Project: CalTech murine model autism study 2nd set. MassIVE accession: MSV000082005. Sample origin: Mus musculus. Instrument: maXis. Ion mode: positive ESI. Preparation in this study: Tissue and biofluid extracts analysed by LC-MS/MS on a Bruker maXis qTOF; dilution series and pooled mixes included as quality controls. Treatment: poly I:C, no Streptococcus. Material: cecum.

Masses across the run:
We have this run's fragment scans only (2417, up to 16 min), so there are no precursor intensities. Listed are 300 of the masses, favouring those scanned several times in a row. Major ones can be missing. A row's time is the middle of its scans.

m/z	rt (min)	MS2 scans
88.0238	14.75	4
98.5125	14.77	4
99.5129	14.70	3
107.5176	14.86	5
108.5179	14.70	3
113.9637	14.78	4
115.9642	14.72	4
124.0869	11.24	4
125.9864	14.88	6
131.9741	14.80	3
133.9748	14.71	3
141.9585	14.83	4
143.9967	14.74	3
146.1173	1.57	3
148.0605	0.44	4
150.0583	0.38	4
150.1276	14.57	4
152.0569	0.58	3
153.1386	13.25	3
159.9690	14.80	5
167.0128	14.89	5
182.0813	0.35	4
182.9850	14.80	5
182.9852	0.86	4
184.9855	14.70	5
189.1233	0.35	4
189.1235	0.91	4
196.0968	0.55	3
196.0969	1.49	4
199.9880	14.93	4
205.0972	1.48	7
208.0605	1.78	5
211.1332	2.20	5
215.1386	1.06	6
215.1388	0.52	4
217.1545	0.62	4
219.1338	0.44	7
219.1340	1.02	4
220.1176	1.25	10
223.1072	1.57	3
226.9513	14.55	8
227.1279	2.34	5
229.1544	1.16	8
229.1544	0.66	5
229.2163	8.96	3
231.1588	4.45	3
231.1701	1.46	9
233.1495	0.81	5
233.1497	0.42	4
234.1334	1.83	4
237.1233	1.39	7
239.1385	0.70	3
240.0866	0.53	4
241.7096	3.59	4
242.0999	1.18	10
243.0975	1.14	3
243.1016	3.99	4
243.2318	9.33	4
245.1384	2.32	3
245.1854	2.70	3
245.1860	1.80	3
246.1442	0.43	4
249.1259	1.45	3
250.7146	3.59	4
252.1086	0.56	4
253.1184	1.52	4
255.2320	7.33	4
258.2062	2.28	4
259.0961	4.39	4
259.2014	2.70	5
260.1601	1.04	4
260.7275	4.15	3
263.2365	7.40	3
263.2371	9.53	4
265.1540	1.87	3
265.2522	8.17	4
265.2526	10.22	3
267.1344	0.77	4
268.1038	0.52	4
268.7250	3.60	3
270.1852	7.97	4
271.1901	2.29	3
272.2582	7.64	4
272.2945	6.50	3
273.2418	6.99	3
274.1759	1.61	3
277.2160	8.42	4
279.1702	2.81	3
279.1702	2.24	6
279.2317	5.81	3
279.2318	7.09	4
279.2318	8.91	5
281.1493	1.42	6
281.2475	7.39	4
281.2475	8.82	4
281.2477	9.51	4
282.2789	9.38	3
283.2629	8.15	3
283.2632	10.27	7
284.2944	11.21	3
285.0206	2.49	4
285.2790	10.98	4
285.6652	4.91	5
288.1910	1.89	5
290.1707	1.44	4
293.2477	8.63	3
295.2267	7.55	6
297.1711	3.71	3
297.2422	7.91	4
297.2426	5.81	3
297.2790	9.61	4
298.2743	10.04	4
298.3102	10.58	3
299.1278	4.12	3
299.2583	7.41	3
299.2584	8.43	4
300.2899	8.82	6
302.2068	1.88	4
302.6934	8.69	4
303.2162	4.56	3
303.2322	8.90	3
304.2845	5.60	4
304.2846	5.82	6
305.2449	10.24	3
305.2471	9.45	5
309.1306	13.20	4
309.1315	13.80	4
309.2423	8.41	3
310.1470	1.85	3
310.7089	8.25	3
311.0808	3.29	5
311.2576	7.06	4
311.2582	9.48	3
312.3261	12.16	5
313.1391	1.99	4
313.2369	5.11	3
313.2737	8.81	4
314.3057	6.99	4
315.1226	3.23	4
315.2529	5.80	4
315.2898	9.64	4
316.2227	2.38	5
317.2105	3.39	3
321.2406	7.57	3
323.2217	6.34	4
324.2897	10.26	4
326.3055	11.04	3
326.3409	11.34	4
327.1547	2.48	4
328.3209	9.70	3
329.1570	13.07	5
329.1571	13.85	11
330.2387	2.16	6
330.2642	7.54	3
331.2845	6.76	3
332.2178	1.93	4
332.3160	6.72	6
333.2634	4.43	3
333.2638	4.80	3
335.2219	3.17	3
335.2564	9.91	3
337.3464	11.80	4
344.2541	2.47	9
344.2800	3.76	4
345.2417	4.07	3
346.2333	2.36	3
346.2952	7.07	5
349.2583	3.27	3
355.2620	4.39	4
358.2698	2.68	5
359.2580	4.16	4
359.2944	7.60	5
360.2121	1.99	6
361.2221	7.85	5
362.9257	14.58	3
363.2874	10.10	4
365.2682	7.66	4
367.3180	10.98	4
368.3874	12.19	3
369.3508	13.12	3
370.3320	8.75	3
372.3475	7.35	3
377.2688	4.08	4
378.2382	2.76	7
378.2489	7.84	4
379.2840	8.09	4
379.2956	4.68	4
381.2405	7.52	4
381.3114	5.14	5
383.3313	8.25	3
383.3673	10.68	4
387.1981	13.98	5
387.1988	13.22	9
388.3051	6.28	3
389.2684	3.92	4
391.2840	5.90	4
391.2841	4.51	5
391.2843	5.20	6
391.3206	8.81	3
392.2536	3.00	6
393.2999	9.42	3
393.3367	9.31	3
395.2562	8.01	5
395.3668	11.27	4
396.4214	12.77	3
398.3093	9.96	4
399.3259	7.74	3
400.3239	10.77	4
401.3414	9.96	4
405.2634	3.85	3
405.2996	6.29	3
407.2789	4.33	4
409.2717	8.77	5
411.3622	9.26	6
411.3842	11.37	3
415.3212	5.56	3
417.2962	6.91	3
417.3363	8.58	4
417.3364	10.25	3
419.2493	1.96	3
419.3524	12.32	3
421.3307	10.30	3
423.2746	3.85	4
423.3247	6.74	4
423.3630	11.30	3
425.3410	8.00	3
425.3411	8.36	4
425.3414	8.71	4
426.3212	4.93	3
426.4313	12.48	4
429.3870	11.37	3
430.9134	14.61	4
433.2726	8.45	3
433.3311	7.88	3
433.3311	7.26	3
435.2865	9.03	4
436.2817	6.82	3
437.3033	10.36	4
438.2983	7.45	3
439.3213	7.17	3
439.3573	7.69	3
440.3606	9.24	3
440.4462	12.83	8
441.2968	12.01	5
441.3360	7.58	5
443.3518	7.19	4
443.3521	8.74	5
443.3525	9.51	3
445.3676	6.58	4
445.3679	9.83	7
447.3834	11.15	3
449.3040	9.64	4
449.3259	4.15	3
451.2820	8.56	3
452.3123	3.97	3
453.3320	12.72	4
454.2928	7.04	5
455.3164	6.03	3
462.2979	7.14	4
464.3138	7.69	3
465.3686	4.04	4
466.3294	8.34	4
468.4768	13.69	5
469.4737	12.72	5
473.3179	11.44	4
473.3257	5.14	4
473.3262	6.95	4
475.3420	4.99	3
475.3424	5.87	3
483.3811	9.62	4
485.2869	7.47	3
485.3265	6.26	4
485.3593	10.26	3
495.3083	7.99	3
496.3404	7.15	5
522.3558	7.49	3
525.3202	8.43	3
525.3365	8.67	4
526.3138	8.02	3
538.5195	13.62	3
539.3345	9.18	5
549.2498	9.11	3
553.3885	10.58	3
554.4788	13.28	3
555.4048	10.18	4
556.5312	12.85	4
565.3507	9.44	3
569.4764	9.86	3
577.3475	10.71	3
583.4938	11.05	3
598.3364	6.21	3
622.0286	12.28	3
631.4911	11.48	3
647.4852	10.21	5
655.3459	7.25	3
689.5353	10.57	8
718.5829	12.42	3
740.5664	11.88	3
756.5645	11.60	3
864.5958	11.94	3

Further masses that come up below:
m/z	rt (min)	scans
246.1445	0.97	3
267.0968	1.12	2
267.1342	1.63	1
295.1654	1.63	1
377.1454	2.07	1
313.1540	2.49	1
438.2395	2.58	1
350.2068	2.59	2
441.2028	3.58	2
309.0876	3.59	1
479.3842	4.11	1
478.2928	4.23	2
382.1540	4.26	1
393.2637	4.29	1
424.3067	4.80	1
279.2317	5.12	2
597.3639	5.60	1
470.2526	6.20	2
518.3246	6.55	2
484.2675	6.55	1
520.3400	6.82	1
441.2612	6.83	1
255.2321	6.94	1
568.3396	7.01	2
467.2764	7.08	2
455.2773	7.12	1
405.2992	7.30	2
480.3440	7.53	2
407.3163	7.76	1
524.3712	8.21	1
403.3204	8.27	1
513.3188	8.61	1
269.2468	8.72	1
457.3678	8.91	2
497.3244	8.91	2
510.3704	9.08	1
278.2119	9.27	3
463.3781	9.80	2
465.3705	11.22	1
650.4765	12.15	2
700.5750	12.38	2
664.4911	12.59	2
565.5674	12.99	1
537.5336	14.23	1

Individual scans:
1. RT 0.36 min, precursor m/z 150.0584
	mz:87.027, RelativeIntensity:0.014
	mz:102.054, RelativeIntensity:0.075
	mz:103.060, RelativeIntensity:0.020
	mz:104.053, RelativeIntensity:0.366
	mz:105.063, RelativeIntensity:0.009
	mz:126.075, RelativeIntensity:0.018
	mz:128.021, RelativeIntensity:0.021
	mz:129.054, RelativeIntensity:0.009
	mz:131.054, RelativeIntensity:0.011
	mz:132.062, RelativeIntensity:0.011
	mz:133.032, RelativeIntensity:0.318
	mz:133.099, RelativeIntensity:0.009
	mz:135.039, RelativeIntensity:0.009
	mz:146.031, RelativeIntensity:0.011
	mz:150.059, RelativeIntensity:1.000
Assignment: Likely Methionine, CSCCC(N)C(=O)O (C5H11NO2S, [M+H]+). Likely class: Carboxylic acids and derivatives.
Peak formulas, by exact mass: m/z 102.054 C4H8NO2+ (CH4S lost); m/z 104.053 C4H10NS+ (CH2O2 lost); m/z 133.032 C5H9O2S+ (NH3 lost); m/z 150.059 C5H12NO2S+ (precursor)
Chance of each structure for C5H11NO2S [M+H]+: Methionine, CSCCC(N)C(=O)O 89%; none of these 11%

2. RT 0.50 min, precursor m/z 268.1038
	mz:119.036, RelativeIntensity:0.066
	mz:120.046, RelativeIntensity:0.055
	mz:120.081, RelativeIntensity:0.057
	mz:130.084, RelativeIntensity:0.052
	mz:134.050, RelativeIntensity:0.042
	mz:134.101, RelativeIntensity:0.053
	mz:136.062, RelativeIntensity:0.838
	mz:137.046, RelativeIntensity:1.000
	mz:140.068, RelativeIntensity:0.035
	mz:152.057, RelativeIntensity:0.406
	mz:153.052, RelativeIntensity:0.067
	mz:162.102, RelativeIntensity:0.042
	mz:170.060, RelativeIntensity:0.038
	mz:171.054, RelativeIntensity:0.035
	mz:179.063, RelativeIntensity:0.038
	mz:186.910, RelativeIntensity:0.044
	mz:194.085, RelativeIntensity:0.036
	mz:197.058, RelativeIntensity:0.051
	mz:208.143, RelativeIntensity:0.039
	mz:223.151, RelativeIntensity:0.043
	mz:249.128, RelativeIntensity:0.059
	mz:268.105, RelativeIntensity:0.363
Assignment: Likely Adenosine, Nc1ncnc2c1ncn2C1OC(CO)C(O)C1O (C10H13N5O4, [M+H]+).
Peak formulas, by exact mass: m/z 119.036 C5H3N4+; m/z 120.081 C8H10N+; m/z 136.062 C5H6N5+ protonated adenine; m/z 137.046 C5H5N4O+; m/z 152.057 C5H6N5O+; m/z 268.105 C10H14N5O4+ (precursor)
Chance of each structure for C10H13N5O4 [M+H]+: Adenosine, Nc1ncnc2c1ncn2C1OC(CO)C(O)C1O 82%; none of these 18%

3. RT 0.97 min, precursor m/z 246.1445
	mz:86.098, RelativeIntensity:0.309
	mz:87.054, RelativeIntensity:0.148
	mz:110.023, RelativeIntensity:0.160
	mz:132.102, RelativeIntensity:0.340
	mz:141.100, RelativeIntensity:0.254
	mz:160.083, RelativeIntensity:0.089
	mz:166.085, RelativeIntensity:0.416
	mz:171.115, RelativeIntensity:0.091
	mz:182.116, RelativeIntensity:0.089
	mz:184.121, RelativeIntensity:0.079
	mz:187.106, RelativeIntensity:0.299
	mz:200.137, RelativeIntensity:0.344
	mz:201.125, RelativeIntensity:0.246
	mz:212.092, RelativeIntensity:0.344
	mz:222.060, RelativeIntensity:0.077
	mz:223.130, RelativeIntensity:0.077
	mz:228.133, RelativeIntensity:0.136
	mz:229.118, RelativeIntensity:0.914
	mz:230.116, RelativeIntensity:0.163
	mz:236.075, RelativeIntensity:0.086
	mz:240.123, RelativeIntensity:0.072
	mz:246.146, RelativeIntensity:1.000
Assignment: [M+H]+ of C10H19N3O4; a weak lead is Asparaginyl-Isoleucine, CCC(C)C(NC(=O)C(N)CC(N)=O)C(=O)O or something close to it.

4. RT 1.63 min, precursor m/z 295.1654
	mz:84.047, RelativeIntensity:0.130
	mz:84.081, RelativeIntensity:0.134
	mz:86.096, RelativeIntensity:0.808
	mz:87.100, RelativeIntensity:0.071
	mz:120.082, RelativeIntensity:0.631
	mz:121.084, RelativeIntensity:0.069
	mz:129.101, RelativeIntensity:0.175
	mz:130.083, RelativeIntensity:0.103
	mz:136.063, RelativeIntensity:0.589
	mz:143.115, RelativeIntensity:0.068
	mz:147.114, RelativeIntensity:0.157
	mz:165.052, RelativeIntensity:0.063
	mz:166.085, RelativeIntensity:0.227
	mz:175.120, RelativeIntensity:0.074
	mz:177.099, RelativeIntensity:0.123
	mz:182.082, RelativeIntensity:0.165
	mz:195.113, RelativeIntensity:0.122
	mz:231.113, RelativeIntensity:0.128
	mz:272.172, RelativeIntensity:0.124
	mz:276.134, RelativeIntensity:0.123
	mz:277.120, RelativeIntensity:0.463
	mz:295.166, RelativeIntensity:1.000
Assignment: [M+H]+ of C15H22N2O4; probably H-Leu-Tyr-OH, CC(C)CC(N)C(=O)NC(Cc1ccc(O)cc1)C(=O)O or a near isomer. Likely class: Carboxylic acids and derivatives. This scan alone may not settle the call.
Peak formulas, by exact mass: m/z 84.081 C5H10N+; m/z 86.096 C5H12N+; m/z 120.082 C8H10N+; m/z 129.101 C6H13N2O+; m/z 136.063 C7H8N2O+•; m/z 166.085 C9H12NO2+; m/z 195.113 C10H15N2O2+; m/z 231.113 C13H15N2O2+; m/z 295.166 C15H23N2O4+ (precursor)
Chance of each structure for C15H22N2O4 [M+H]+: H-Leu-Tyr-OH, CC(C)CC(N)C(=O)NC(Cc1ccc(O)cc1)C(=O)O 23%; Ile-Tyr, CCC(C)C(N)C(=O)NC(Cc1ccc(O)cc1)C(=O)O 11%; none of these 66%

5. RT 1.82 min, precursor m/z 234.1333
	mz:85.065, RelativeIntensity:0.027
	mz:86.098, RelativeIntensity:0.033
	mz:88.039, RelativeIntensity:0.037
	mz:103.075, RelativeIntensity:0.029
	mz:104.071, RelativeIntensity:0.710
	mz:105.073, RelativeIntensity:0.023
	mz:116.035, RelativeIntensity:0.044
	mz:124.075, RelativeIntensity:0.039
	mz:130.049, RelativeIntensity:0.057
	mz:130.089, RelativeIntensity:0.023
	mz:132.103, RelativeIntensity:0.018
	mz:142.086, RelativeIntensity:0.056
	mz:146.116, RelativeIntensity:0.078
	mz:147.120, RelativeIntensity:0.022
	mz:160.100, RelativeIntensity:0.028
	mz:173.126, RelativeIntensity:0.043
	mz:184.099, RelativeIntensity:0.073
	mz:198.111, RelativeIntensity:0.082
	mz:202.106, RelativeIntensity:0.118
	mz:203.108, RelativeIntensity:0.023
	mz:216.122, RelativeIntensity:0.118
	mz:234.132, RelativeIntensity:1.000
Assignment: [M+H]+ of C10H19NO5; best candidate, uncertain: Methyl pantothenate, COC(=O)CCNC(=O)C(O)C(C)(C)CO. Likely class: Carboxylic acids and derivatives. This scan alone may not settle the call.
Peak formulas, by exact mass: m/z 88.039 C3H6NO2+; m/z 103.075 C5H11O2+; m/z 104.071 C4H10NO2+; m/z 124.075 C7H10NO+; m/z 142.086 C7H12NO2+ (C3H8O3 lost); m/z 216.122 C10H18NO4+ (H2O lost); m/z 234.132 C10H20NO5+ (precursor)
Chance of each structure for C10H19NO5 [M+H]+: Methyl pantothenate, COC(=O)CCNC(=O)C(O)C(C)(C)CO 62%; none of these 38%

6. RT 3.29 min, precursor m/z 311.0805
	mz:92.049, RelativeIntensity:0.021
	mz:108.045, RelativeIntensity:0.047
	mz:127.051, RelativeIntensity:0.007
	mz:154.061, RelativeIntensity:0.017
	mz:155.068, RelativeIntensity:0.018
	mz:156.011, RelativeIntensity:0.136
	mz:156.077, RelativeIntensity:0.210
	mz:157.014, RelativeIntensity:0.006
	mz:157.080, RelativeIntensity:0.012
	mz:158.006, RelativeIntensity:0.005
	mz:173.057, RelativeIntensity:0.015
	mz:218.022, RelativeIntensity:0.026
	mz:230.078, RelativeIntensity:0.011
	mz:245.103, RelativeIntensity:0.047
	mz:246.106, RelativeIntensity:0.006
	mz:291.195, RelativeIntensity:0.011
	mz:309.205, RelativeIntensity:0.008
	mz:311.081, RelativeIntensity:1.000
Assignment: [M+H]+ of Sulfadimethoxine (C12H14N4O4S); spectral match. COc1cc(NS(=O)(=O)c2ccc(N)cc2)nc(OC)n1 The spectrum does not separate it from Sulfadoxine (COc1ncnc(NS(=O)(=O)c2ccc(N)cc2)c1OC). (Benzenoids > Benzene and substituted derivatives).
Peak formulas, by exact mass: m/z 92.049 C6H6N+; m/z 108.045 C6H6NO+; m/z 127.051 C5H7N2O2+; m/z 154.061 C6H8N3O2+; m/z 156.011 C6H6NO2S+; m/z 156.077 C6H10N3O2+; m/z 173.057 C6H9N2O4+; m/z 218.022 C6H8N3O4S+ (C6H7N lost); m/z 245.103 C12H13N4O2+ (H2O2S lost); m/z 311.081 C12H15N4O4S+ (precursor)

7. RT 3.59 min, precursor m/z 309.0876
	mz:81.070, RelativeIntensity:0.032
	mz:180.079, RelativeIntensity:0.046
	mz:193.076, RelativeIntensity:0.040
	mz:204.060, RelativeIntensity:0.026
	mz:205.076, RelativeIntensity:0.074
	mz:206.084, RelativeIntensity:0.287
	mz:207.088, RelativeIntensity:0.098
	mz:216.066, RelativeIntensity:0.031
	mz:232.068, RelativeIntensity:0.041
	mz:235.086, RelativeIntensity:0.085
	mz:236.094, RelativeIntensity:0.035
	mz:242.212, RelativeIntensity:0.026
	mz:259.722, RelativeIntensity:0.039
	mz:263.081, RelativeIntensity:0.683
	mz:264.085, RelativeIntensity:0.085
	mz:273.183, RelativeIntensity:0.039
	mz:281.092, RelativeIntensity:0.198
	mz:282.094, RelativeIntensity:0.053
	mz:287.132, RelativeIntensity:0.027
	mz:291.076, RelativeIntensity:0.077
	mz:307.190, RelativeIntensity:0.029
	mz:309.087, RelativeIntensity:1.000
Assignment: [M+H]+ of C17H12N2O4; a weak lead is Flazin, O=C(O)c1cc2c([nH]c3ccccc32)c(-c2ccc(CO)o2)n1 or something close to it.
Peak formulas, by exact mass: m/z 193.076 C13H9N2+; m/z 205.076 C14H9N2+; m/z 206.084 C14H10N2+•; m/z 216.066 C12H10NO3+ (C5H3NO lost); m/z 263.081 C16H11N2O2+ (CH2O2 lost); m/z 281.092 C16H13N2O3+ (CO lost); m/z 291.076 C17H11N2O3+ (H2O lost); m/z 309.087 C17H13N2O4+ (precursor)
Chance of each structure for C17H12N2O4 [M+H]+: Flazin, O=C(O)c1cc2c([nH]c3ccccc32)c(-c2ccc(CO)o2)n1 46%; none of these 54%

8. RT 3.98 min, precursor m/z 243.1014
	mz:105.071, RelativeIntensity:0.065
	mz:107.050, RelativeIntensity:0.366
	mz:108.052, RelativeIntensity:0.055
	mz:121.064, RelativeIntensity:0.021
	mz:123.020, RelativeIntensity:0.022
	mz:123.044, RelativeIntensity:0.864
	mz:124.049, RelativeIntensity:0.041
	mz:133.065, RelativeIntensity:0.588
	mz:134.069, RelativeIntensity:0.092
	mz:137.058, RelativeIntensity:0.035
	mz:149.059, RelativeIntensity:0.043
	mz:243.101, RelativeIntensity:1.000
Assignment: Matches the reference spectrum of Equol. Formula C15H14O3, ion [M+H]+, structure Oc1ccc(C2COc3cc(O)ccc3C2)cc1.
Peak formulas, by exact mass: m/z 105.071 C8H9+; m/z 107.050 C7H7O+ hydroxybenzyl; m/z 123.044 C7H7O2+; m/z 133.065 C9H9O+; m/z 149.059 C9H9O2+ (piece *C1COc2cc(O)ccc2C1); m/z 243.101 C15H15O3+ (precursor)

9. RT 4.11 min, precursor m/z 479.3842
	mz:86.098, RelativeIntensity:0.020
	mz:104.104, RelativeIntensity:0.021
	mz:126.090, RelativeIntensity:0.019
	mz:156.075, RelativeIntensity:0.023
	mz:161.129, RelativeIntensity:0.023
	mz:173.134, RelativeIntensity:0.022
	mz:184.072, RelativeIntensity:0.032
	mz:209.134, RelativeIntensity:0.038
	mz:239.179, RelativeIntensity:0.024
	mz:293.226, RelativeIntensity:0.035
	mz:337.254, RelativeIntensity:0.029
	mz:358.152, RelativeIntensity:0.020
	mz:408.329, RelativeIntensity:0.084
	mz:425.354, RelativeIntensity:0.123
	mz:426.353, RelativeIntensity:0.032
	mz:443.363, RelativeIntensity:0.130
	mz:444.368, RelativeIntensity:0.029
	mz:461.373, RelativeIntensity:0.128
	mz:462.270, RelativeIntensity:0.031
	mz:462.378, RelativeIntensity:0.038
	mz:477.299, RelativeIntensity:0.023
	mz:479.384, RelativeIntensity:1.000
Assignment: [M+H]+ of C28H50N2O4; a weak lead is Putrescine-CA, CC(CCC(=O)NCCCCN)C1CCC2C3C(O)CC4CC(O)CCC4(C)C3CC(O)C12C or something close to it.

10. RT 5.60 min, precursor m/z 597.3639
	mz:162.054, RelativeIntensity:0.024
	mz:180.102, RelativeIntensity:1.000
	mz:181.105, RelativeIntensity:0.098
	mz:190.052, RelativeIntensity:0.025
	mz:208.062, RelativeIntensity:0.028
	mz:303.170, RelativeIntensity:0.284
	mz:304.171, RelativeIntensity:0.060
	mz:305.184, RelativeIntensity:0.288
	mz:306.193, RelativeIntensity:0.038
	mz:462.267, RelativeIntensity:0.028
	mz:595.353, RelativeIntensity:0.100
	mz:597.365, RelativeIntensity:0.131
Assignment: [M+H]+ of C33H48N4O6; a weak lead is Stercobilinogen, CCC1C(=O)NC(Cc2[nH]c(Cc3[nH]c(CC4NC(=O)C(C)C4CC)c(C)c3CCC(=O)O)c(CCC(=O)O)c2C)C1C or something close to it.
Peak formulas, by exact mass: m/z 180.102 C10H14NO2+; m/z 303.170 C17H23N2O3+; m/z 597.365 C33H49N4O6+ (precursor)
Chance of each structure for C33H48N4O6 [M+H]+: Stercobilinogen, CCC1C(=O)NC(Cc2[nH]c(Cc3[nH]c(CC4NC(=O)C(C)C4CC)c(C)c3CCC(=O)O)c(CCC(=O)O)c2C)C1C 33%; none of these 67%

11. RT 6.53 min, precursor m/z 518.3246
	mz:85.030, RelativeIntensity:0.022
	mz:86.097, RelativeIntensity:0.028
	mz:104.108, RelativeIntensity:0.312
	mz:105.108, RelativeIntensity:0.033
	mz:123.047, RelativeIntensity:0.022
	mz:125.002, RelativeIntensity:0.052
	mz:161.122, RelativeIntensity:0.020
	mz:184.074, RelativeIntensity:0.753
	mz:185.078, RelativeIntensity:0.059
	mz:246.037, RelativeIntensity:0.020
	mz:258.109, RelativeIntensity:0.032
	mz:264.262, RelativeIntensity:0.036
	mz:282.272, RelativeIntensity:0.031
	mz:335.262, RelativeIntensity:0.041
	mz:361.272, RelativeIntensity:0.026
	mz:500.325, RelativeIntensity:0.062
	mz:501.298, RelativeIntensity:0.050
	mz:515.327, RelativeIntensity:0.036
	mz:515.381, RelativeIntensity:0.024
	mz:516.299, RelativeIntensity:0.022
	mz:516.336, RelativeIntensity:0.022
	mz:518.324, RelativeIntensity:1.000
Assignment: Level 3: LPC 18:3 | C26H48NO7P | [M+H]+. The chain is known only by its carbons and double bonds.
Peak formulas, by exact mass: m/z 104.108 C5H14NO+; m/z 184.074 C5H15NO4P+; m/z 501.298 C26H46O7P+ (NH3 lost); m/z 518.324 C26H49NO7P+ (precursor)

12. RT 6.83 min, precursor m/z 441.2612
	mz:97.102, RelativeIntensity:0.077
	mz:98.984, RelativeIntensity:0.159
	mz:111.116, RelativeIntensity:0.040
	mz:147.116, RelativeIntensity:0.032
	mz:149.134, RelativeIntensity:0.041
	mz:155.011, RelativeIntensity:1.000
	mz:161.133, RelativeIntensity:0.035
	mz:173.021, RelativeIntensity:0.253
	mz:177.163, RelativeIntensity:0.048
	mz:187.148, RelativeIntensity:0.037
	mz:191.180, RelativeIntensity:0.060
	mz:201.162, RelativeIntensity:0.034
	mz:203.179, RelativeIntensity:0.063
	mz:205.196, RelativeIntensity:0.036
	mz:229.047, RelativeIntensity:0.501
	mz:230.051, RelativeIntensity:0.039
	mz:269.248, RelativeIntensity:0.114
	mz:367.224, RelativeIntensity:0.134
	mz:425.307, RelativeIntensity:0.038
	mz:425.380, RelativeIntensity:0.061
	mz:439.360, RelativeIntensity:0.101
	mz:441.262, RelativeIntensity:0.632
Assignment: Likely the lipid LPG O-14:1 (C20H41O8P, [M+H]+).
Peak formulas, by exact mass: m/z 97.102 C7H13+; m/z 98.984 H4O4P+; m/z 111.116 C8H15+; m/z 155.011 C3H8O5P+; m/z 173.021 C3H10O6P+; m/z 177.163 C13H21+; m/z 191.180 C14H23+; m/z 203.179 C15H23+; m/z 229.047 C6H14O7P+; m/z 269.248 C17H33O2+; m/z 367.224 C17H36O6P+ (C3H6O2 lost); m/z 441.262 C20H42O8P+ (precursor)

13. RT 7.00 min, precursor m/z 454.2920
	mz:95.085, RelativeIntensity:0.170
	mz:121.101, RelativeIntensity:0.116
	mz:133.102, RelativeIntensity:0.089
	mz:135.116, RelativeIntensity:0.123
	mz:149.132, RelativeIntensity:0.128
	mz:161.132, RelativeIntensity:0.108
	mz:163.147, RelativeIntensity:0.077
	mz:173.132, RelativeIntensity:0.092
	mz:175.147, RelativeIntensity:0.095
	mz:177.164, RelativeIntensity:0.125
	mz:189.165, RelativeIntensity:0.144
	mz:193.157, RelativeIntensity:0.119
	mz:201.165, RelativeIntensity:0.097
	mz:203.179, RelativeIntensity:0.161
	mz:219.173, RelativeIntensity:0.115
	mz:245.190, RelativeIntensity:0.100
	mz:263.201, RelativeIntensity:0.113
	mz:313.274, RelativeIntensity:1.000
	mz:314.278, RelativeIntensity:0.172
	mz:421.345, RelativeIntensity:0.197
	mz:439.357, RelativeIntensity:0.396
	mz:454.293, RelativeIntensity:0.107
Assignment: [M+H]+ of LPE 16:0, C21H44NO7P (rule-based lipid annotation). The spectrum gives chain length, not branching or attachment site.
Peak formulas, by exact mass: m/z 95.085 C7H11+; m/z 121.101 C9H13+; m/z 133.102 C10H13+; m/z 135.116 C10H15+; m/z 149.132 C11H17+; m/z 161.132 C12H17+; m/z 163.147 C12H19+; m/z 173.132 C13H17+; m/z 177.164 C13H21+; m/z 203.179 C15H23+; m/z 245.190 C17H25O+; m/z 313.274 C19H37O3+; m/z 454.293 C21H45NO7P+ (precursor)

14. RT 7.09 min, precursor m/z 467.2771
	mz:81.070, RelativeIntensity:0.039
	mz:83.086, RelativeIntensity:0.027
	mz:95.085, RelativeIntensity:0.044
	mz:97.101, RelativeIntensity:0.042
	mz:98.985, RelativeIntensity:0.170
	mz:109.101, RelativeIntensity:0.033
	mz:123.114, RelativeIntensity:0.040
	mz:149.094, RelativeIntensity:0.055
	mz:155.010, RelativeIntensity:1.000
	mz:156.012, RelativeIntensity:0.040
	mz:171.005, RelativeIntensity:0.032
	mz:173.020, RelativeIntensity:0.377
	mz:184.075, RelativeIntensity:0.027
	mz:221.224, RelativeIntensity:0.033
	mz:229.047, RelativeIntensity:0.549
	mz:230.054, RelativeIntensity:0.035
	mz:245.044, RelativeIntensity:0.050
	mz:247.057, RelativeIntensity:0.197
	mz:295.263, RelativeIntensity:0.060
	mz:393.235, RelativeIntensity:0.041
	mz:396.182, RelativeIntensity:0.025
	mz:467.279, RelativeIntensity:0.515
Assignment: Tentatively the lipid LPG O-16:2 (C22H43O8P, [M+H]+).
Peak formulas, by exact mass: m/z 95.085 C7H11+; m/z 97.101 C7H13+; m/z 98.985 H4O4P+; m/z 155.010 C3H8O5P+; m/z 173.020 C3H10O6P+; m/z 229.047 C6H14O7P+; m/z 247.057 C6H16O8P+; m/z 295.263 C19H35O2+; m/z 467.279 C22H44O8P+ (precursor)

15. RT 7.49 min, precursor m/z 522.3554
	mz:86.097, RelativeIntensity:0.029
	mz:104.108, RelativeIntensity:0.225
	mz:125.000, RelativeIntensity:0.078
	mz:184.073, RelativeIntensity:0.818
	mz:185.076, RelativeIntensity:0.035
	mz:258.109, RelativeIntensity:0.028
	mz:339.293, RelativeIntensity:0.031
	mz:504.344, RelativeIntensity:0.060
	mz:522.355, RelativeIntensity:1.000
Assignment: Level 3: LPC 18:1 | C26H52NO7P | [M+H]+.
Peak formulas, by exact mass: m/z 104.108 C5H14NO+; m/z 125.000 C2H6O4P+; m/z 184.073 C5H15NO4P+; m/z 504.344 C26H51NO6P+ (H2O lost); m/z 522.355 C26H53NO7P+ (precursor)

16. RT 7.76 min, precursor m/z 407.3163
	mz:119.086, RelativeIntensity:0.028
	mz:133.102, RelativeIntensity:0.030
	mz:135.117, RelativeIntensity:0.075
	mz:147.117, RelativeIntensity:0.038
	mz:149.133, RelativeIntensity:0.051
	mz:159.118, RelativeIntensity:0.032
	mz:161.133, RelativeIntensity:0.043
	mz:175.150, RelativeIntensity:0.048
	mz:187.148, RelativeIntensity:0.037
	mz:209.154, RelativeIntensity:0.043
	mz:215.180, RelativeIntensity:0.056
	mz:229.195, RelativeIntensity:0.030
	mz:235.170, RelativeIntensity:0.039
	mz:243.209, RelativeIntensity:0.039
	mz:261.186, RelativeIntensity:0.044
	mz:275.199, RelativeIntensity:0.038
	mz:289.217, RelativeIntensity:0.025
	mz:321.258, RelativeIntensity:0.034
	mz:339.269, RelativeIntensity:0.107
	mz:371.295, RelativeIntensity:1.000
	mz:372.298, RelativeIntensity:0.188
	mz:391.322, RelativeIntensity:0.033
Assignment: Level 3: C25H42O4 | [M+H]+ | Methyl Deoxycholate or isomer | COC(=O)CCC(C)C1CCC2C3CCC4CC(O)CCC4(C)C3CC(O)C12C.
Peak formulas, by exact mass: m/z 119.086 C9H11+; m/z 133.102 C10H13+; m/z 135.117 C10H15+; m/z 147.117 C11H15+; m/z 149.133 C11H17+; m/z 159.118 C12H15+; m/z 187.148 C14H19+; m/z 209.154 C13H21O2+; m/z 215.180 C16H23+; m/z 229.195 C17H25+; m/z 235.170 C15H23O2+; m/z 261.186 C17H25O2+; m/z 321.258 C24H33+; m/z 339.269 C24H35O+; m/z 371.295 C25H39O2+ (2 H2O lost)

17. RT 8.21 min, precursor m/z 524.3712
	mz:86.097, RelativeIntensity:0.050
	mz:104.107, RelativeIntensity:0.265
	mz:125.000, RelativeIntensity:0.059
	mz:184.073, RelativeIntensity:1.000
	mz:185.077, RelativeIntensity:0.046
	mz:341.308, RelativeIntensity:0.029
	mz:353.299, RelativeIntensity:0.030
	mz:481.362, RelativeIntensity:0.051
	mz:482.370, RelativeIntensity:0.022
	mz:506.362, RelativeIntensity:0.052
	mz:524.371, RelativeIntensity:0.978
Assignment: Lipid: LPC 18:0 (C26H54NO7P, [M+H]+).
Peak formulas, by exact mass: m/z 86.097 C5H12N+; m/z 104.107 C5H14NO+; m/z 125.000 C2H6O4P+; m/z 184.073 C5H15NO4P+; m/z 524.371 C26H55NO7P+ (precursor)

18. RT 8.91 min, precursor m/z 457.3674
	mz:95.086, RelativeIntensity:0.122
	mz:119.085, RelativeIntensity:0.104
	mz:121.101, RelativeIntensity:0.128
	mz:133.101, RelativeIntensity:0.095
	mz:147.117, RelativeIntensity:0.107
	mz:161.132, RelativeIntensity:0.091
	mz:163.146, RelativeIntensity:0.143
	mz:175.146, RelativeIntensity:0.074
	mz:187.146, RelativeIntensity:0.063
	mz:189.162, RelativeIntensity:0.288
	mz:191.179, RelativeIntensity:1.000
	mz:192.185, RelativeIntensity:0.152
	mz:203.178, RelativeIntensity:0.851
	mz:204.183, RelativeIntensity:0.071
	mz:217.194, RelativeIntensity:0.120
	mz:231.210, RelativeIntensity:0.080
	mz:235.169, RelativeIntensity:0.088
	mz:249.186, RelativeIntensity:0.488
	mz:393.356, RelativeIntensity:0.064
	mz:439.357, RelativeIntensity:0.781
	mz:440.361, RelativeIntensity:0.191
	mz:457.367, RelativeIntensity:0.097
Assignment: [M+H]+ of C30H48O3; a weak lead is Oleanolic acid, CC1(C)CCC2(C(=O)O)CCC3(C)C(=CCC4C5(C)CCC(O)C(C)(C)C5CCC43C)C2C1 or something close to it. Likely class: Prenol lipids.
Peak formulas, by exact mass: m/z 95.086 C7H11+; m/z 119.085 C9H11+; m/z 121.101 C9H13+; m/z 133.101 C10H13+; m/z 147.117 C11H15+; m/z 161.132 C12H17+; m/z 191.179 C14H23+; m/z 217.194 C16H25+; m/z 231.210 C17H27+; m/z 235.169 C15H23O2+; m/z 249.186 C16H25O2+; m/z 439.357 C30H47O2+ (H2O lost); m/z 457.367 C30H49O3+ (precursor)
Chance of each structure for C30H48O3 [M+H]+: Oleanolic acid, CC1(C)CCC2(C(=O)O)CCC3(C)C(=CCC4C5(C)CCC(O)C(C)(C)C5CCC43C)C2C1 21%; Ursolic acid, CC1CCC2(C(=O)O)CCC3(C)C(=CCC4C5(C)CCC(O)C(C)(C)C5CCC43C)C2C1C 12%; Katonic acid, CC1(C(=O)O)CCC2(C)CCC3(C)C(=CCC4C5(C)CCC(O)C(C)(C)C5CCC43C)C2C1 7%; Ursolic acid (Malol), CC1CC(C(=O)O)C2CCC3(C)C(=CCC4C5(C)CCC(O)C(C)(C)C5CCC43C)C2C1C 5%; Oleanolic Acid (Caryophyllin), CC1(C)CC(C(=O)O)C2CCC3(C)C(=CCC4C5(C)CCC(O)C(C)(C)C5CCC43C)C2C1 5%; none of these 50%

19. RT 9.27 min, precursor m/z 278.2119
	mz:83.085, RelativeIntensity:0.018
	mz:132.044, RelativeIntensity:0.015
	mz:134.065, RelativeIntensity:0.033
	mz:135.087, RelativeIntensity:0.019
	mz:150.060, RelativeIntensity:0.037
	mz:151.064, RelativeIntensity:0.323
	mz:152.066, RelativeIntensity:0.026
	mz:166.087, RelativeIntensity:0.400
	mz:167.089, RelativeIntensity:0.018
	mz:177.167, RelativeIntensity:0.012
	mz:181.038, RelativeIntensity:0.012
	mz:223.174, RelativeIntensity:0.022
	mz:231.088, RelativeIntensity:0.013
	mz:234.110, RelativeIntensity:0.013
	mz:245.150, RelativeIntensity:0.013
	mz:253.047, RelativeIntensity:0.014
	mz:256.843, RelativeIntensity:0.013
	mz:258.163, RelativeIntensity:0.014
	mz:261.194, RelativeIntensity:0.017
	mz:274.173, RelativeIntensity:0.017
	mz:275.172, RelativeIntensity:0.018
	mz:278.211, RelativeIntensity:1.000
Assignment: Likely 2-Ethylhexyl 4-(dimethylamino)benzoate, CCCCC(CC)COC(=O)c1ccc(N(C)C)cc1 (C17H27NO2, [M+H]+). Likely class: Benzene and substituted derivatives. This scan alone may not settle the call.
Peak formulas, by exact mass: m/z 83.085 C6H11+; m/z 166.087 C9H12NO2+ (piece *OC(=O)c1ccc(N(C)C)cc1); m/z 278.211 C17H28NO2+ (precursor)
Chance of each structure for C17H27NO2 [M+H]+: 2-Ethylhexyl 4-(dimethylamino)benzoate, CCCCC(CC)COC(=O)c1ccc(N(C)C)cc1 89%; none of these 11%

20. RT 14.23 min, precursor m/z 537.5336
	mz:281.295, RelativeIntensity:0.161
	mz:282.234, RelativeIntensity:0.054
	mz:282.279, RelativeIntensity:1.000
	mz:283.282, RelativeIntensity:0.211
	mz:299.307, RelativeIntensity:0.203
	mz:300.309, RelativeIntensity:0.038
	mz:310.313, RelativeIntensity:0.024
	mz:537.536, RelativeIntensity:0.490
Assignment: [M+H]+ of C34H68N2O2; a weak lead is N-[2-(hexadecanoylamino)ethyl]hexadecanamide, CCCCCCCCCCCCCCCC(=O)NCCNC(=O)CCCCCCCCCCCCCCC or something close to it. Likely class: Fatty Acyls.
Peak formulas, by exact mass: m/z 281.295 C18H37N2+; m/z 282.279 C18H36NO+; m/z 299.307 C18H39N2O+; m/z 537.536 C34H69N2O2+ (precursor)
Chance of each structure for C34H68N2O2 [M+H]+: N-[2-(hexadecanoylamino)ethyl]hexadecanamide, CCCCCCCCCCCCCCCC(=O)NCCNC(=O)CCCCCCCCCCCCCCC 40%; none of these 60%

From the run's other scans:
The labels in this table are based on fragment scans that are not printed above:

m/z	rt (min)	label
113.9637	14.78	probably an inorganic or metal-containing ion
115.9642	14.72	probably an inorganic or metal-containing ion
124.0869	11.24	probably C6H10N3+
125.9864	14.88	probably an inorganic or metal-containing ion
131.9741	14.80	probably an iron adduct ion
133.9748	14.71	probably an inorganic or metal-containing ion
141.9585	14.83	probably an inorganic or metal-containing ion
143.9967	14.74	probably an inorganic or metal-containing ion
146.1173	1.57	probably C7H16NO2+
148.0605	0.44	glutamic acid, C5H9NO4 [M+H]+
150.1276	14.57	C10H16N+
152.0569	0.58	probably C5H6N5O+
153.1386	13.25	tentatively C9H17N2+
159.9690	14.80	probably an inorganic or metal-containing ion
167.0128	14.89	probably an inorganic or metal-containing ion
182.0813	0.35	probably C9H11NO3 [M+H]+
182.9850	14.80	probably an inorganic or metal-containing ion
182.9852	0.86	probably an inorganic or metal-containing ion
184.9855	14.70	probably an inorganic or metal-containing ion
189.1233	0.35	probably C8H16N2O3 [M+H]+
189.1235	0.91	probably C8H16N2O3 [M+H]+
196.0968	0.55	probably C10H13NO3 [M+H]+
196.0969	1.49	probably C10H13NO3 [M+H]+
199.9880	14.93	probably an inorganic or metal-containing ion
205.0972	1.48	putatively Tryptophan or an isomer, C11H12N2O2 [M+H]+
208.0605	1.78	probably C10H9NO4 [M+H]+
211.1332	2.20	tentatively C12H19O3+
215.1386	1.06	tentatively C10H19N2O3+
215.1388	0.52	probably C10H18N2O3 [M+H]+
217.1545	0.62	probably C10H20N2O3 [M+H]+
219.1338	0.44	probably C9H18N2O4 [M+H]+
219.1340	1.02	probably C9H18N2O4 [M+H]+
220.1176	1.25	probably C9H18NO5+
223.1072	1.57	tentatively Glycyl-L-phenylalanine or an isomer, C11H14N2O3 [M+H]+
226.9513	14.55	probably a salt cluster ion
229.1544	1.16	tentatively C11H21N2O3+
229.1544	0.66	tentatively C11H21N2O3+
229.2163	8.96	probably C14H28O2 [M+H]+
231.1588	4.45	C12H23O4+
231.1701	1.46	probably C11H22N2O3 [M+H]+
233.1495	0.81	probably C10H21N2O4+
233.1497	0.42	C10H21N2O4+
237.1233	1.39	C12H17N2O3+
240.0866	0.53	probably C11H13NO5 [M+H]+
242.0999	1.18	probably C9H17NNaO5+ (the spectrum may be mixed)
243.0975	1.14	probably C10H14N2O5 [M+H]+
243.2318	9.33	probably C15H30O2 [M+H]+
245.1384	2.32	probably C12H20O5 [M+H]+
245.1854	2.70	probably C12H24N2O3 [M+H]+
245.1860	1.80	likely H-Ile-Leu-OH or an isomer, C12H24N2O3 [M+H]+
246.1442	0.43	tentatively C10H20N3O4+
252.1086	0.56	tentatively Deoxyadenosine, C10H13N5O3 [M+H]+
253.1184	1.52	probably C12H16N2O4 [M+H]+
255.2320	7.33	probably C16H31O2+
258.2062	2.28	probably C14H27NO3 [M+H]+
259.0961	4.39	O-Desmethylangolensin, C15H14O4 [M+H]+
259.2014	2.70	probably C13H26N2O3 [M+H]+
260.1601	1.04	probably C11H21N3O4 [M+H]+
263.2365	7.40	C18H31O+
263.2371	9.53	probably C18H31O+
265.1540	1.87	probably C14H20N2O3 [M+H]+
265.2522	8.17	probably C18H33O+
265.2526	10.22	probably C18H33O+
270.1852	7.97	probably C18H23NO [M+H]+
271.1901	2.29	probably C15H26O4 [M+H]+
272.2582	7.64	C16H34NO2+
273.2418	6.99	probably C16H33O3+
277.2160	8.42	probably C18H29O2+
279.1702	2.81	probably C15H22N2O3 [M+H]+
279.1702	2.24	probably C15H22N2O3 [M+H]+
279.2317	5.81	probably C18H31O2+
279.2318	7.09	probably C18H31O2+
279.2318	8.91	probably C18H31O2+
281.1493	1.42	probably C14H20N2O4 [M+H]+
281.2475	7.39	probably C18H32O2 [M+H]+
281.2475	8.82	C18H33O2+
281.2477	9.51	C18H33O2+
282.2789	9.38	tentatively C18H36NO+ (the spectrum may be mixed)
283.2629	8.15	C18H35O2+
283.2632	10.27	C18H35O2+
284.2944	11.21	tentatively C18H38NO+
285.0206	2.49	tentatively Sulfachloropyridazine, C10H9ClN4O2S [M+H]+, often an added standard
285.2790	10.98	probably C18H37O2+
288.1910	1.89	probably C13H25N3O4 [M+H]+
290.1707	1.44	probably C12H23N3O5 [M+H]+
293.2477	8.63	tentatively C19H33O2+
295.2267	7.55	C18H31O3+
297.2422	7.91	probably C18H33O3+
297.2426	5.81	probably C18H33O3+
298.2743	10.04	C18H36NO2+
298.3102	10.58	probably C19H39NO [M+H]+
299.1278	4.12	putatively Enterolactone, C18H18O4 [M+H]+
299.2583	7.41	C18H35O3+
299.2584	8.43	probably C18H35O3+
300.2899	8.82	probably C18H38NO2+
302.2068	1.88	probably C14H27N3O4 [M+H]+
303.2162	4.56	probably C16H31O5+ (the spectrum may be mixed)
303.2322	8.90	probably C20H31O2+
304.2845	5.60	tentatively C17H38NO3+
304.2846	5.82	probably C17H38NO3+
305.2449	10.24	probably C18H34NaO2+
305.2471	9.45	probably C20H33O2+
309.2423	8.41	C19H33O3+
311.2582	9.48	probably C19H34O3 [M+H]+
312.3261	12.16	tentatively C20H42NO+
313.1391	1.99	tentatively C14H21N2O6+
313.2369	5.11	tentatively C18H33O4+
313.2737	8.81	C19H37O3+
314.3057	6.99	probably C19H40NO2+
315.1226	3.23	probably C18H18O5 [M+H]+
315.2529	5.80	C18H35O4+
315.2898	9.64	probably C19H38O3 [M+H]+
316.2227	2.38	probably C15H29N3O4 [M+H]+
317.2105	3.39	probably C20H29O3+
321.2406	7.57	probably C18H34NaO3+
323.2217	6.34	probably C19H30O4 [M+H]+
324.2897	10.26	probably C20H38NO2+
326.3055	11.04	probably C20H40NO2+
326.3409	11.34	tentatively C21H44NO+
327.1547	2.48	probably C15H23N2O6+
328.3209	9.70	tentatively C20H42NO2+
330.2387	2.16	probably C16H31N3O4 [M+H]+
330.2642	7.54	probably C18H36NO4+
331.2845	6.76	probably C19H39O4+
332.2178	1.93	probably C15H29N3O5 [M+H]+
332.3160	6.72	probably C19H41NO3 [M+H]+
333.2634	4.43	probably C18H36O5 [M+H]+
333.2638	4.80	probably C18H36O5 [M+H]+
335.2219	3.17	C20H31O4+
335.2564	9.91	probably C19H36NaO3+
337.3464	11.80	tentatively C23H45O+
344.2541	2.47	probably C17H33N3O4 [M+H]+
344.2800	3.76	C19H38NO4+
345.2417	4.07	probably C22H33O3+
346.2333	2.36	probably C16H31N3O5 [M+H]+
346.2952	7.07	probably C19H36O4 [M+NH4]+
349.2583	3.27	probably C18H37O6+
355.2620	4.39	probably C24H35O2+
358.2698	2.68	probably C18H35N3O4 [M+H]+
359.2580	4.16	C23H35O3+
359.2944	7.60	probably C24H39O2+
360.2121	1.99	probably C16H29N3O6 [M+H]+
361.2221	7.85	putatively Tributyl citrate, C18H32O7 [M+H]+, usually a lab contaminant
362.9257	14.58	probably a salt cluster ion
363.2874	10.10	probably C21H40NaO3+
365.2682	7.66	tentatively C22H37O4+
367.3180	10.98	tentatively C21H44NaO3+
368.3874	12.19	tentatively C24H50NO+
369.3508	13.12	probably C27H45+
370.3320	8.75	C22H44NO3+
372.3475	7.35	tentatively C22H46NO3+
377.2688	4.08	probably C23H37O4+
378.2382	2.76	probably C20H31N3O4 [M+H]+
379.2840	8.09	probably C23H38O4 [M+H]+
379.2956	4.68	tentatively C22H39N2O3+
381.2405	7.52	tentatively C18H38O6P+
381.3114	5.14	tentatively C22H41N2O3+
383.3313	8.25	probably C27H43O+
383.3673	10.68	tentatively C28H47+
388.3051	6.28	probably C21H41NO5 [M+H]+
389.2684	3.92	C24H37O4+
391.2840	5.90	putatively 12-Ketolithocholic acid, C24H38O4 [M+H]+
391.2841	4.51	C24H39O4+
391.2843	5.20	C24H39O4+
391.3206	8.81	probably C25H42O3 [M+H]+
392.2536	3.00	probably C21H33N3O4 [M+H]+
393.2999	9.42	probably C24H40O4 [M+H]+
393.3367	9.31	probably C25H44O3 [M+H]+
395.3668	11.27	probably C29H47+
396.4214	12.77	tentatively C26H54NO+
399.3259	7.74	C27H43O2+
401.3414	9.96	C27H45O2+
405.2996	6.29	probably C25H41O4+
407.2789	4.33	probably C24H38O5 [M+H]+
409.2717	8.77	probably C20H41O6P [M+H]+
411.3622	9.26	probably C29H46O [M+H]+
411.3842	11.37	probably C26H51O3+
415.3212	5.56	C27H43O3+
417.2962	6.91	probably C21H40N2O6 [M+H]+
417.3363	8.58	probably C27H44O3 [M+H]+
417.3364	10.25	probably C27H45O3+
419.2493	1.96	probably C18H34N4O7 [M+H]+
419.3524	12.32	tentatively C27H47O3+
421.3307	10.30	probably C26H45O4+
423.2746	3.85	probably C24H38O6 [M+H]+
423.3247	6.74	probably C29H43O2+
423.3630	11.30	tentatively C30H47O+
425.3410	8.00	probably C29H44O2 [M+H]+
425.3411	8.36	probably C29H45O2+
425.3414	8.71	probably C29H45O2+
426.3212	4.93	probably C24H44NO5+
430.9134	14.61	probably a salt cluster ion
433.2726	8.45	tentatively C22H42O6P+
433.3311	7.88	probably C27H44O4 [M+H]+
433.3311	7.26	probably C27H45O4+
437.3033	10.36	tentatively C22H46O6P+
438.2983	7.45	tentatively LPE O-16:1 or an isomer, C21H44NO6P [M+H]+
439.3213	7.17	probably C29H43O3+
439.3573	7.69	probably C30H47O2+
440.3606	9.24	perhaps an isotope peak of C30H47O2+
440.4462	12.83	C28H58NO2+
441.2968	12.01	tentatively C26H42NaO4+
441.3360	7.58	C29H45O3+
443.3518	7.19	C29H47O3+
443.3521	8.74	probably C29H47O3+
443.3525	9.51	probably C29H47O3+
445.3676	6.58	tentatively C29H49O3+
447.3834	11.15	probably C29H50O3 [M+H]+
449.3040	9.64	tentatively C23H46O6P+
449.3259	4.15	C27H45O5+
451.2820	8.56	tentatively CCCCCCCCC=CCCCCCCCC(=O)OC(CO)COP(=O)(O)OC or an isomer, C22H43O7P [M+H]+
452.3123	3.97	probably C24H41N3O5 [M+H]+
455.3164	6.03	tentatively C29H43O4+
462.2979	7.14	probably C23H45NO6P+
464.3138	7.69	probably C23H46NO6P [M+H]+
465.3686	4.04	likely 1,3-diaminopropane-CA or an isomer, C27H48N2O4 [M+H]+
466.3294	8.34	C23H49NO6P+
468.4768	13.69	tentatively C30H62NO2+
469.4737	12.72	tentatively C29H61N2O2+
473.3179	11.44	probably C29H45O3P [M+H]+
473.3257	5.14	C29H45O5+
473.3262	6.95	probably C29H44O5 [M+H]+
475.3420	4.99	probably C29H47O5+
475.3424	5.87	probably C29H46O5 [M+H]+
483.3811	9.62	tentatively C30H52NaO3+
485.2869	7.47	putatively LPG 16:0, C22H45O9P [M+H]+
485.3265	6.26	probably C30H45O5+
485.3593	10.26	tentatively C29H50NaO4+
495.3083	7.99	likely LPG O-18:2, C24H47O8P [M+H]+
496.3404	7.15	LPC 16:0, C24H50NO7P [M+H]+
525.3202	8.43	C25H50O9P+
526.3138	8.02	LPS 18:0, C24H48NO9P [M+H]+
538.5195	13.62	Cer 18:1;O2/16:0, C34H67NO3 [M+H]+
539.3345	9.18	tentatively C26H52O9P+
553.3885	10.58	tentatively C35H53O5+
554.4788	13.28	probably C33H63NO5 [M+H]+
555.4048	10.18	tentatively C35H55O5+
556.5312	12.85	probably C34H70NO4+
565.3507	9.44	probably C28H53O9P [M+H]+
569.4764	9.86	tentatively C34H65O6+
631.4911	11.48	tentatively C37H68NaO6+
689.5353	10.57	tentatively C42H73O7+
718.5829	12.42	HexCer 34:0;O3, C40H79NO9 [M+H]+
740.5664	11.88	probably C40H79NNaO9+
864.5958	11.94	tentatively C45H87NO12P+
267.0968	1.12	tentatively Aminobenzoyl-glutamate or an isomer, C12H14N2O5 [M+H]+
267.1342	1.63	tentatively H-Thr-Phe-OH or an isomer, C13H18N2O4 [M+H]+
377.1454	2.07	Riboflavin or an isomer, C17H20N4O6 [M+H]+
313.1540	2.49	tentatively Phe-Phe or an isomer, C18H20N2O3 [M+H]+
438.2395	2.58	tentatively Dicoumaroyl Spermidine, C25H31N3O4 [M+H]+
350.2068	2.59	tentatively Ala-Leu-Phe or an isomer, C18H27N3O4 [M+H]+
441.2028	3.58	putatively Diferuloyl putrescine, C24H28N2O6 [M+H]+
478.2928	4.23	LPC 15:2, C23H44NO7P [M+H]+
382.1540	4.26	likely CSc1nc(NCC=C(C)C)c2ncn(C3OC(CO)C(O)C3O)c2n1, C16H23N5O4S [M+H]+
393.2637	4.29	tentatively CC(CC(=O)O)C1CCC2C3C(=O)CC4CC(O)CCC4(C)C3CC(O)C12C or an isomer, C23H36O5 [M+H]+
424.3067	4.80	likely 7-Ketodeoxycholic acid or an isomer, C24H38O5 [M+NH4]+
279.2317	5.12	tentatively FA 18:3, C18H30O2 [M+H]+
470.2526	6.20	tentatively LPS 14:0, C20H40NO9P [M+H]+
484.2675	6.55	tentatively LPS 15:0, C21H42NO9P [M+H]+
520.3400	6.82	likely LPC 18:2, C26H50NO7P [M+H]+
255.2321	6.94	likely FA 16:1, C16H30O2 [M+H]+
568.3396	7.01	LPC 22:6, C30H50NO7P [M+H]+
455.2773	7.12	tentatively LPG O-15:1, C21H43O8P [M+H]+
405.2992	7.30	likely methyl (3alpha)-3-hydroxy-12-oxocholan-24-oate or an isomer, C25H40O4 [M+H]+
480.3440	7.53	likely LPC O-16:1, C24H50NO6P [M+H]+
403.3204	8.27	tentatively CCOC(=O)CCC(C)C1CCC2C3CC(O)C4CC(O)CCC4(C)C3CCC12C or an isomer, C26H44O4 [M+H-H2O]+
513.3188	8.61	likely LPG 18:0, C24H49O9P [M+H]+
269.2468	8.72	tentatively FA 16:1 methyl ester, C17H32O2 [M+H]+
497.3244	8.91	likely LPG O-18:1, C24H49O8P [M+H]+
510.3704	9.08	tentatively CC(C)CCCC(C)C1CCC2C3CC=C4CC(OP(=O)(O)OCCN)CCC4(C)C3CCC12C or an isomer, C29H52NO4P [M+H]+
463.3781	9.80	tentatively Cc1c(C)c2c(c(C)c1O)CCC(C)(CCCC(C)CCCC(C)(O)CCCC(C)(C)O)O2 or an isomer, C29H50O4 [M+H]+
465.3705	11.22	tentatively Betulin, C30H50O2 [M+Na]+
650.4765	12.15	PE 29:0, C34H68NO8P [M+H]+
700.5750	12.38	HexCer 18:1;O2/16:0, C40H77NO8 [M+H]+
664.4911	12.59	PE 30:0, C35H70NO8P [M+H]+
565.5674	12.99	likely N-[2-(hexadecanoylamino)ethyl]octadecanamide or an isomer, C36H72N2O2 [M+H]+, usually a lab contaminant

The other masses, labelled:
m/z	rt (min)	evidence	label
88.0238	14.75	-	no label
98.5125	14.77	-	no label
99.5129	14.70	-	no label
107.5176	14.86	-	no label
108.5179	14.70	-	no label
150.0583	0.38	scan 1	likely Methionine, C5H11NO2S [M+H]+
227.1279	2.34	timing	probably [M+H-H2O]+ of the molecule that gives 245.1384 (C12H20O5)
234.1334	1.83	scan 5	tentatively Methyl pantothenate, C10H19NO5 [M+H]+
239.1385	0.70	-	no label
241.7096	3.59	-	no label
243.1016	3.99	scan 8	putatively Equol, C15H14O3 [M+H]+
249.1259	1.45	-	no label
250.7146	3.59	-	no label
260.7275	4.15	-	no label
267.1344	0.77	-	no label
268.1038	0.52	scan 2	likely Adenosine, C10H13N5O4 [M+H]+
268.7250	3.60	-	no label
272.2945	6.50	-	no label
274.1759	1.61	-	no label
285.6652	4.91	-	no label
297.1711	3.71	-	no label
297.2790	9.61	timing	probably [M+H-H2O]+ of the molecule that gives 315.2898 (C19H38O3)
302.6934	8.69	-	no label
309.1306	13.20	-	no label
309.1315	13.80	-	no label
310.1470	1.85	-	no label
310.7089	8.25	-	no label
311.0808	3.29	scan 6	putatively Sulfadimethoxine or an isomer, C12H14N4O4S [M+H]+, often an added standard
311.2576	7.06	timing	probably [M+H-H2O]+ of the molecule that gives 346.2952 (C19H36O4)
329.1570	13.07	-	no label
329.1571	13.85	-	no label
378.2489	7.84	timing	probably [M+NH4]+ of the molecule that gives 361.2221 (putatively Tributyl citrate), usually a lab contaminant
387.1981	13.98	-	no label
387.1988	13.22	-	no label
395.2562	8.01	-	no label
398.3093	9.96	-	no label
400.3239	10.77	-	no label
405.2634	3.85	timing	probably [M+H-H2O]+ of the molecule that gives 423.2746 (C24H38O6)
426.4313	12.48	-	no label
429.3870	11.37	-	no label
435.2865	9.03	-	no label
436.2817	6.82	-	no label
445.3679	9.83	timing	probably [M+H-H2O]+ of the molecule that gives 463.3781 (C29H50O4)
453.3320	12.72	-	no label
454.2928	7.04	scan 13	LPE 16:0, C21H44NO7P [M+H]+
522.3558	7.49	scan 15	LPC 18:1, C26H52NO7P [M+H]+
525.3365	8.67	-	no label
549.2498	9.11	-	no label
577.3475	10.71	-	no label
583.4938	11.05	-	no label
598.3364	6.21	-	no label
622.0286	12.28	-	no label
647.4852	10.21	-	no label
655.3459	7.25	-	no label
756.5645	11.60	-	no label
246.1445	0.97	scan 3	tentatively Asparaginyl-Isoleucine or an isomer, C10H19N3O4 [M+H]+
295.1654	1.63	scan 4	likely H-Leu-Tyr-OH or an isomer, C15H22N2O4 [M+H]+
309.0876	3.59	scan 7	tentatively Flazin or an isomer, C17H12N2O4 [M+H]+
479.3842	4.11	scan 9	tentatively Putrescine-CA or an isomer, C28H50N2O4 [M+H]+
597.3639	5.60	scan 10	tentatively Stercobilinogen or an isomer, C33H48N4O6 [M+H]+
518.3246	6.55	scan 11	LPC 18:3, C26H48NO7P [M+H]+
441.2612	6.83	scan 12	likely LPG O-14:1, C20H41O8P [M+H]+
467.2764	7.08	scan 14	tentatively LPG O-16:2, C22H43O8P [M+H]+
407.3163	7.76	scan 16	tentatively Methyl Deoxycholate or an isomer, C25H42O4 [M+H]+
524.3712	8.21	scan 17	LPC 18:0, C26H54NO7P [M+H]+
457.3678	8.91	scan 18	tentatively Oleanolic acid or an isomer, C30H48O3 [M+H]+
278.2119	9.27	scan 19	likely 2-Ethylhexyl 4-(dimethylamino)benzoate, C17H27NO2 [M+H]+
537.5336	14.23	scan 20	tentatively N-[2-(hexadecanoylamino)ethyl]hexadecanamide or an isomer, C34H68N2O2 [M+H]+, usually a lab contaminant

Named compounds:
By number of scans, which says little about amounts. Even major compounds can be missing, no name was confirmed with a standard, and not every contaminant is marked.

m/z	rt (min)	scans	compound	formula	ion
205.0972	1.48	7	putatively Tryptophan or an isomer	C11H12N2O2	[M+H]+
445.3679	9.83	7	tentatively Cc1c(C)c2c(c(C)c1O)CCC(C)(CCCC(C)CCCC(C)(O)CCCC(C)(C)O)O2 or an isomer	C29H50O4	probably [M+H-H2O]+
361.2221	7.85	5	putatively Tributyl citrate, usually a lab contaminant	C18H32O7	[M+H]+
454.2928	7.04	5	LPE 16:0	C21H44NO7P	[M+H]+
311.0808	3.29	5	putatively Sulfadimethoxine or an isomer, often an added standard	C12H14N4O4S	[M+H]+
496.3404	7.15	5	LPC 16:0	C24H50NO7P	[M+H]+
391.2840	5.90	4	putatively 12-Ketolithocholic acid	C24H38O4	[M+H]+
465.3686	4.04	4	likely 1,3-diaminopropane-CA or an isomer	C27H48N2O4	[M+H]+
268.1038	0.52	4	likely Adenosine	C10H13N5O4	[M+H]+
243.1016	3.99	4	putatively Equol	C15H14O3	[M+H]+
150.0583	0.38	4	likely Methionine	C5H11NO2S	[M+H]+
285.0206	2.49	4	tentatively Sulfachloropyridazine, often an added standard	C10H9ClN4O2S	[M+H]+
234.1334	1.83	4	tentatively Methyl pantothenate	C10H19NO5	[M+H]+
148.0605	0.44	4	glutamic acid	C5H9NO4	[M+H]+
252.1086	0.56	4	tentatively Deoxyadenosine	C10H13N5O3	[M+H]+
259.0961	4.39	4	O-Desmethylangolensin	C15H14O4	[M+H]+
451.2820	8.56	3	tentatively CCCCCCCCC=CCCCCCCCC(=O)OC(CO)COP(=O)(O)OC or an isomer	C22H43O7P	[M+H]+
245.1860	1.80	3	likely H-Ile-Leu-OH or an isomer	C12H24N2O3	[M+H]+
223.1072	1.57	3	tentatively Glycyl-L-phenylalanine or an isomer	C11H14N2O3	[M+H]+
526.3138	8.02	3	LPS 18:0	C24H48NO9P	[M+H]+
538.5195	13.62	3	Cer 18:1;O2/16:0	C34H67NO3	[M+H]+
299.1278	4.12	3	putatively Enterolactone	C18H18O4	[M+H]+
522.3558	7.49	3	LPC 18:1	C26H52NO7P	[M+H]+
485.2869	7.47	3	putatively LPG 16:0	C22H45O9P	[M+H]+
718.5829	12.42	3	HexCer 34:0;O3	C40H79NO9	[M+H]+
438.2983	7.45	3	tentatively LPE O-16:1 or an isomer	C21H44NO6P	[M+H]+
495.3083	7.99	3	likely LPG O-18:2	C24H47O8P	[M+H]+
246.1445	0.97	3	tentatively Asparaginyl-Isoleucine or an isomer	C10H19N3O4	[M+H]+
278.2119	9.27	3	likely 2-Ethylhexyl 4-(dimethylamino)benzoate	C17H27NO2	[M+H]+
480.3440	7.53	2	likely LPC O-16:1	C24H50NO6P	[M+H]+
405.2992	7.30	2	likely methyl (3alpha)-3-hydroxy-12-oxocholan-24-oate or an isomer	C25H40O4	[M+H]+
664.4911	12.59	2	PE 30:0	C35H70NO8P	[M+H]+
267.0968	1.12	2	tentatively Aminobenzoyl-glutamate or an isomer	C12H14N2O5	[M+H]+
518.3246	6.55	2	LPC 18:3	C26H48NO7P	[M+H]+
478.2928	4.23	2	LPC 15:2	C23H44NO7P	[M+H]+
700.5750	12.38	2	HexCer 18:1;O2/16:0	C40H77NO8	[M+H]+
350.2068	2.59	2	tentatively Ala-Leu-Phe or an isomer	C18H27N3O4	[M+H]+
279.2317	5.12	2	tentatively FA 18:3	C18H30O2	[M+H]+
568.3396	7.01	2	LPC 22:6	C30H50NO7P	[M+H]+
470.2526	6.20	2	tentatively LPS 14:0	C20H40NO9P	[M+H]+
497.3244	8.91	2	likely LPG O-18:1	C24H49O8P	[M+H]+
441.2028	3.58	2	putatively Diferuloyl putrescine	C24H28N2O6	[M+H]+
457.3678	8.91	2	tentatively Oleanolic acid or an isomer	C30H48O3	[M+H]+
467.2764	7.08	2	tentatively LPG O-16:2	C22H43O8P	[M+H]+
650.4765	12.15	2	PE 29:0	C34H68NO8P	[M+H]+
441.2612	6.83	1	likely LPG O-14:1	C20H41O8P	[M+H]+
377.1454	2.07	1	Riboflavin or an isomer	C17H20N4O6	[M+H]+
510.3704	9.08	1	tentatively CC(C)CCCC(C)C1CCC2C3CC=C4CC(OP(=O)(O)OCCN)CCC4(C)C3CCC12C or an isomer	C29H52NO4P	[M+H]+
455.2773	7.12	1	tentatively LPG O-15:1	C21H43O8P	[M+H]+
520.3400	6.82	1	likely LPC 18:2	C26H50NO7P	[M+H]+
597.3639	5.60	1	tentatively Stercobilinogen or an isomer	C33H48N4O6	[M+H]+
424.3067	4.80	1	likely 7-Ketodeoxycholic acid or an isomer	C24H38O5	[M+NH4]+
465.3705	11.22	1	tentatively Betulin	C30H50O2	[M+Na]+
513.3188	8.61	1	likely LPG 18:0	C24H49O9P	[M+H]+
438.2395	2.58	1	tentatively Dicoumaroyl Spermidine	C25H31N3O4	[M+H]+
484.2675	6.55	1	tentatively LPS 15:0	C21H42NO9P	[M+H]+
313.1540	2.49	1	tentatively Phe-Phe or an isomer	C18H20N2O3	[M+H]+
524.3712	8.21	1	LPC 18:0	C26H54NO7P	[M+H]+
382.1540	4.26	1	likely CSc1nc(NCC=C(C)C)c2ncn(C3OC(CO)C(O)C3O)c2n1	C16H23N5O4S	[M+H]+
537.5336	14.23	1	tentatively N-[2-(hexadecanoylamino)ethyl]hexadecanamide or an isomer, usually a lab contaminant	C34H68N2O2	[M+H]+
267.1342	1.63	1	tentatively H-Thr-Phe-OH or an isomer	C13H18N2O4	[M+H]+
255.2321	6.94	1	likely FA 16:1	C16H30O2	[M+H]+
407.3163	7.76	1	tentatively Methyl Deoxycholate or an isomer	C25H42O4	[M+H]+
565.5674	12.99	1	likely N-[2-(hexadecanoylamino)ethyl]octadecanamide or an isomer, usually a lab contaminant	C36H72N2O2	[M+H]+
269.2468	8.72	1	tentatively FA 16:1 methyl ester	C17H32O2	[M+H]+
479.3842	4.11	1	tentatively Putrescine-CA or an isomer	C28H50N2O4	[M+H]+
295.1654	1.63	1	likely H-Leu-Tyr-OH or an isomer	C15H22N2O4	[M+H]+
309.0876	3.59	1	tentatively Flazin or an isomer	C17H12N2O4	[M+H]+
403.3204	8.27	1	tentatively CCOC(=O)CCC(C)C1CCC2C3CC(O)C4CC(O)CCC4(C)C3CCC12C or an isomer	C26H44O4	[M+H-H2O]+
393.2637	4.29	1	tentatively CC(CC(=O)O)C1CCC2C3C(=O)CC4CC(O)CCC4(C)C3CC(O)C12C or an isomer	C23H36O5	[M+H]+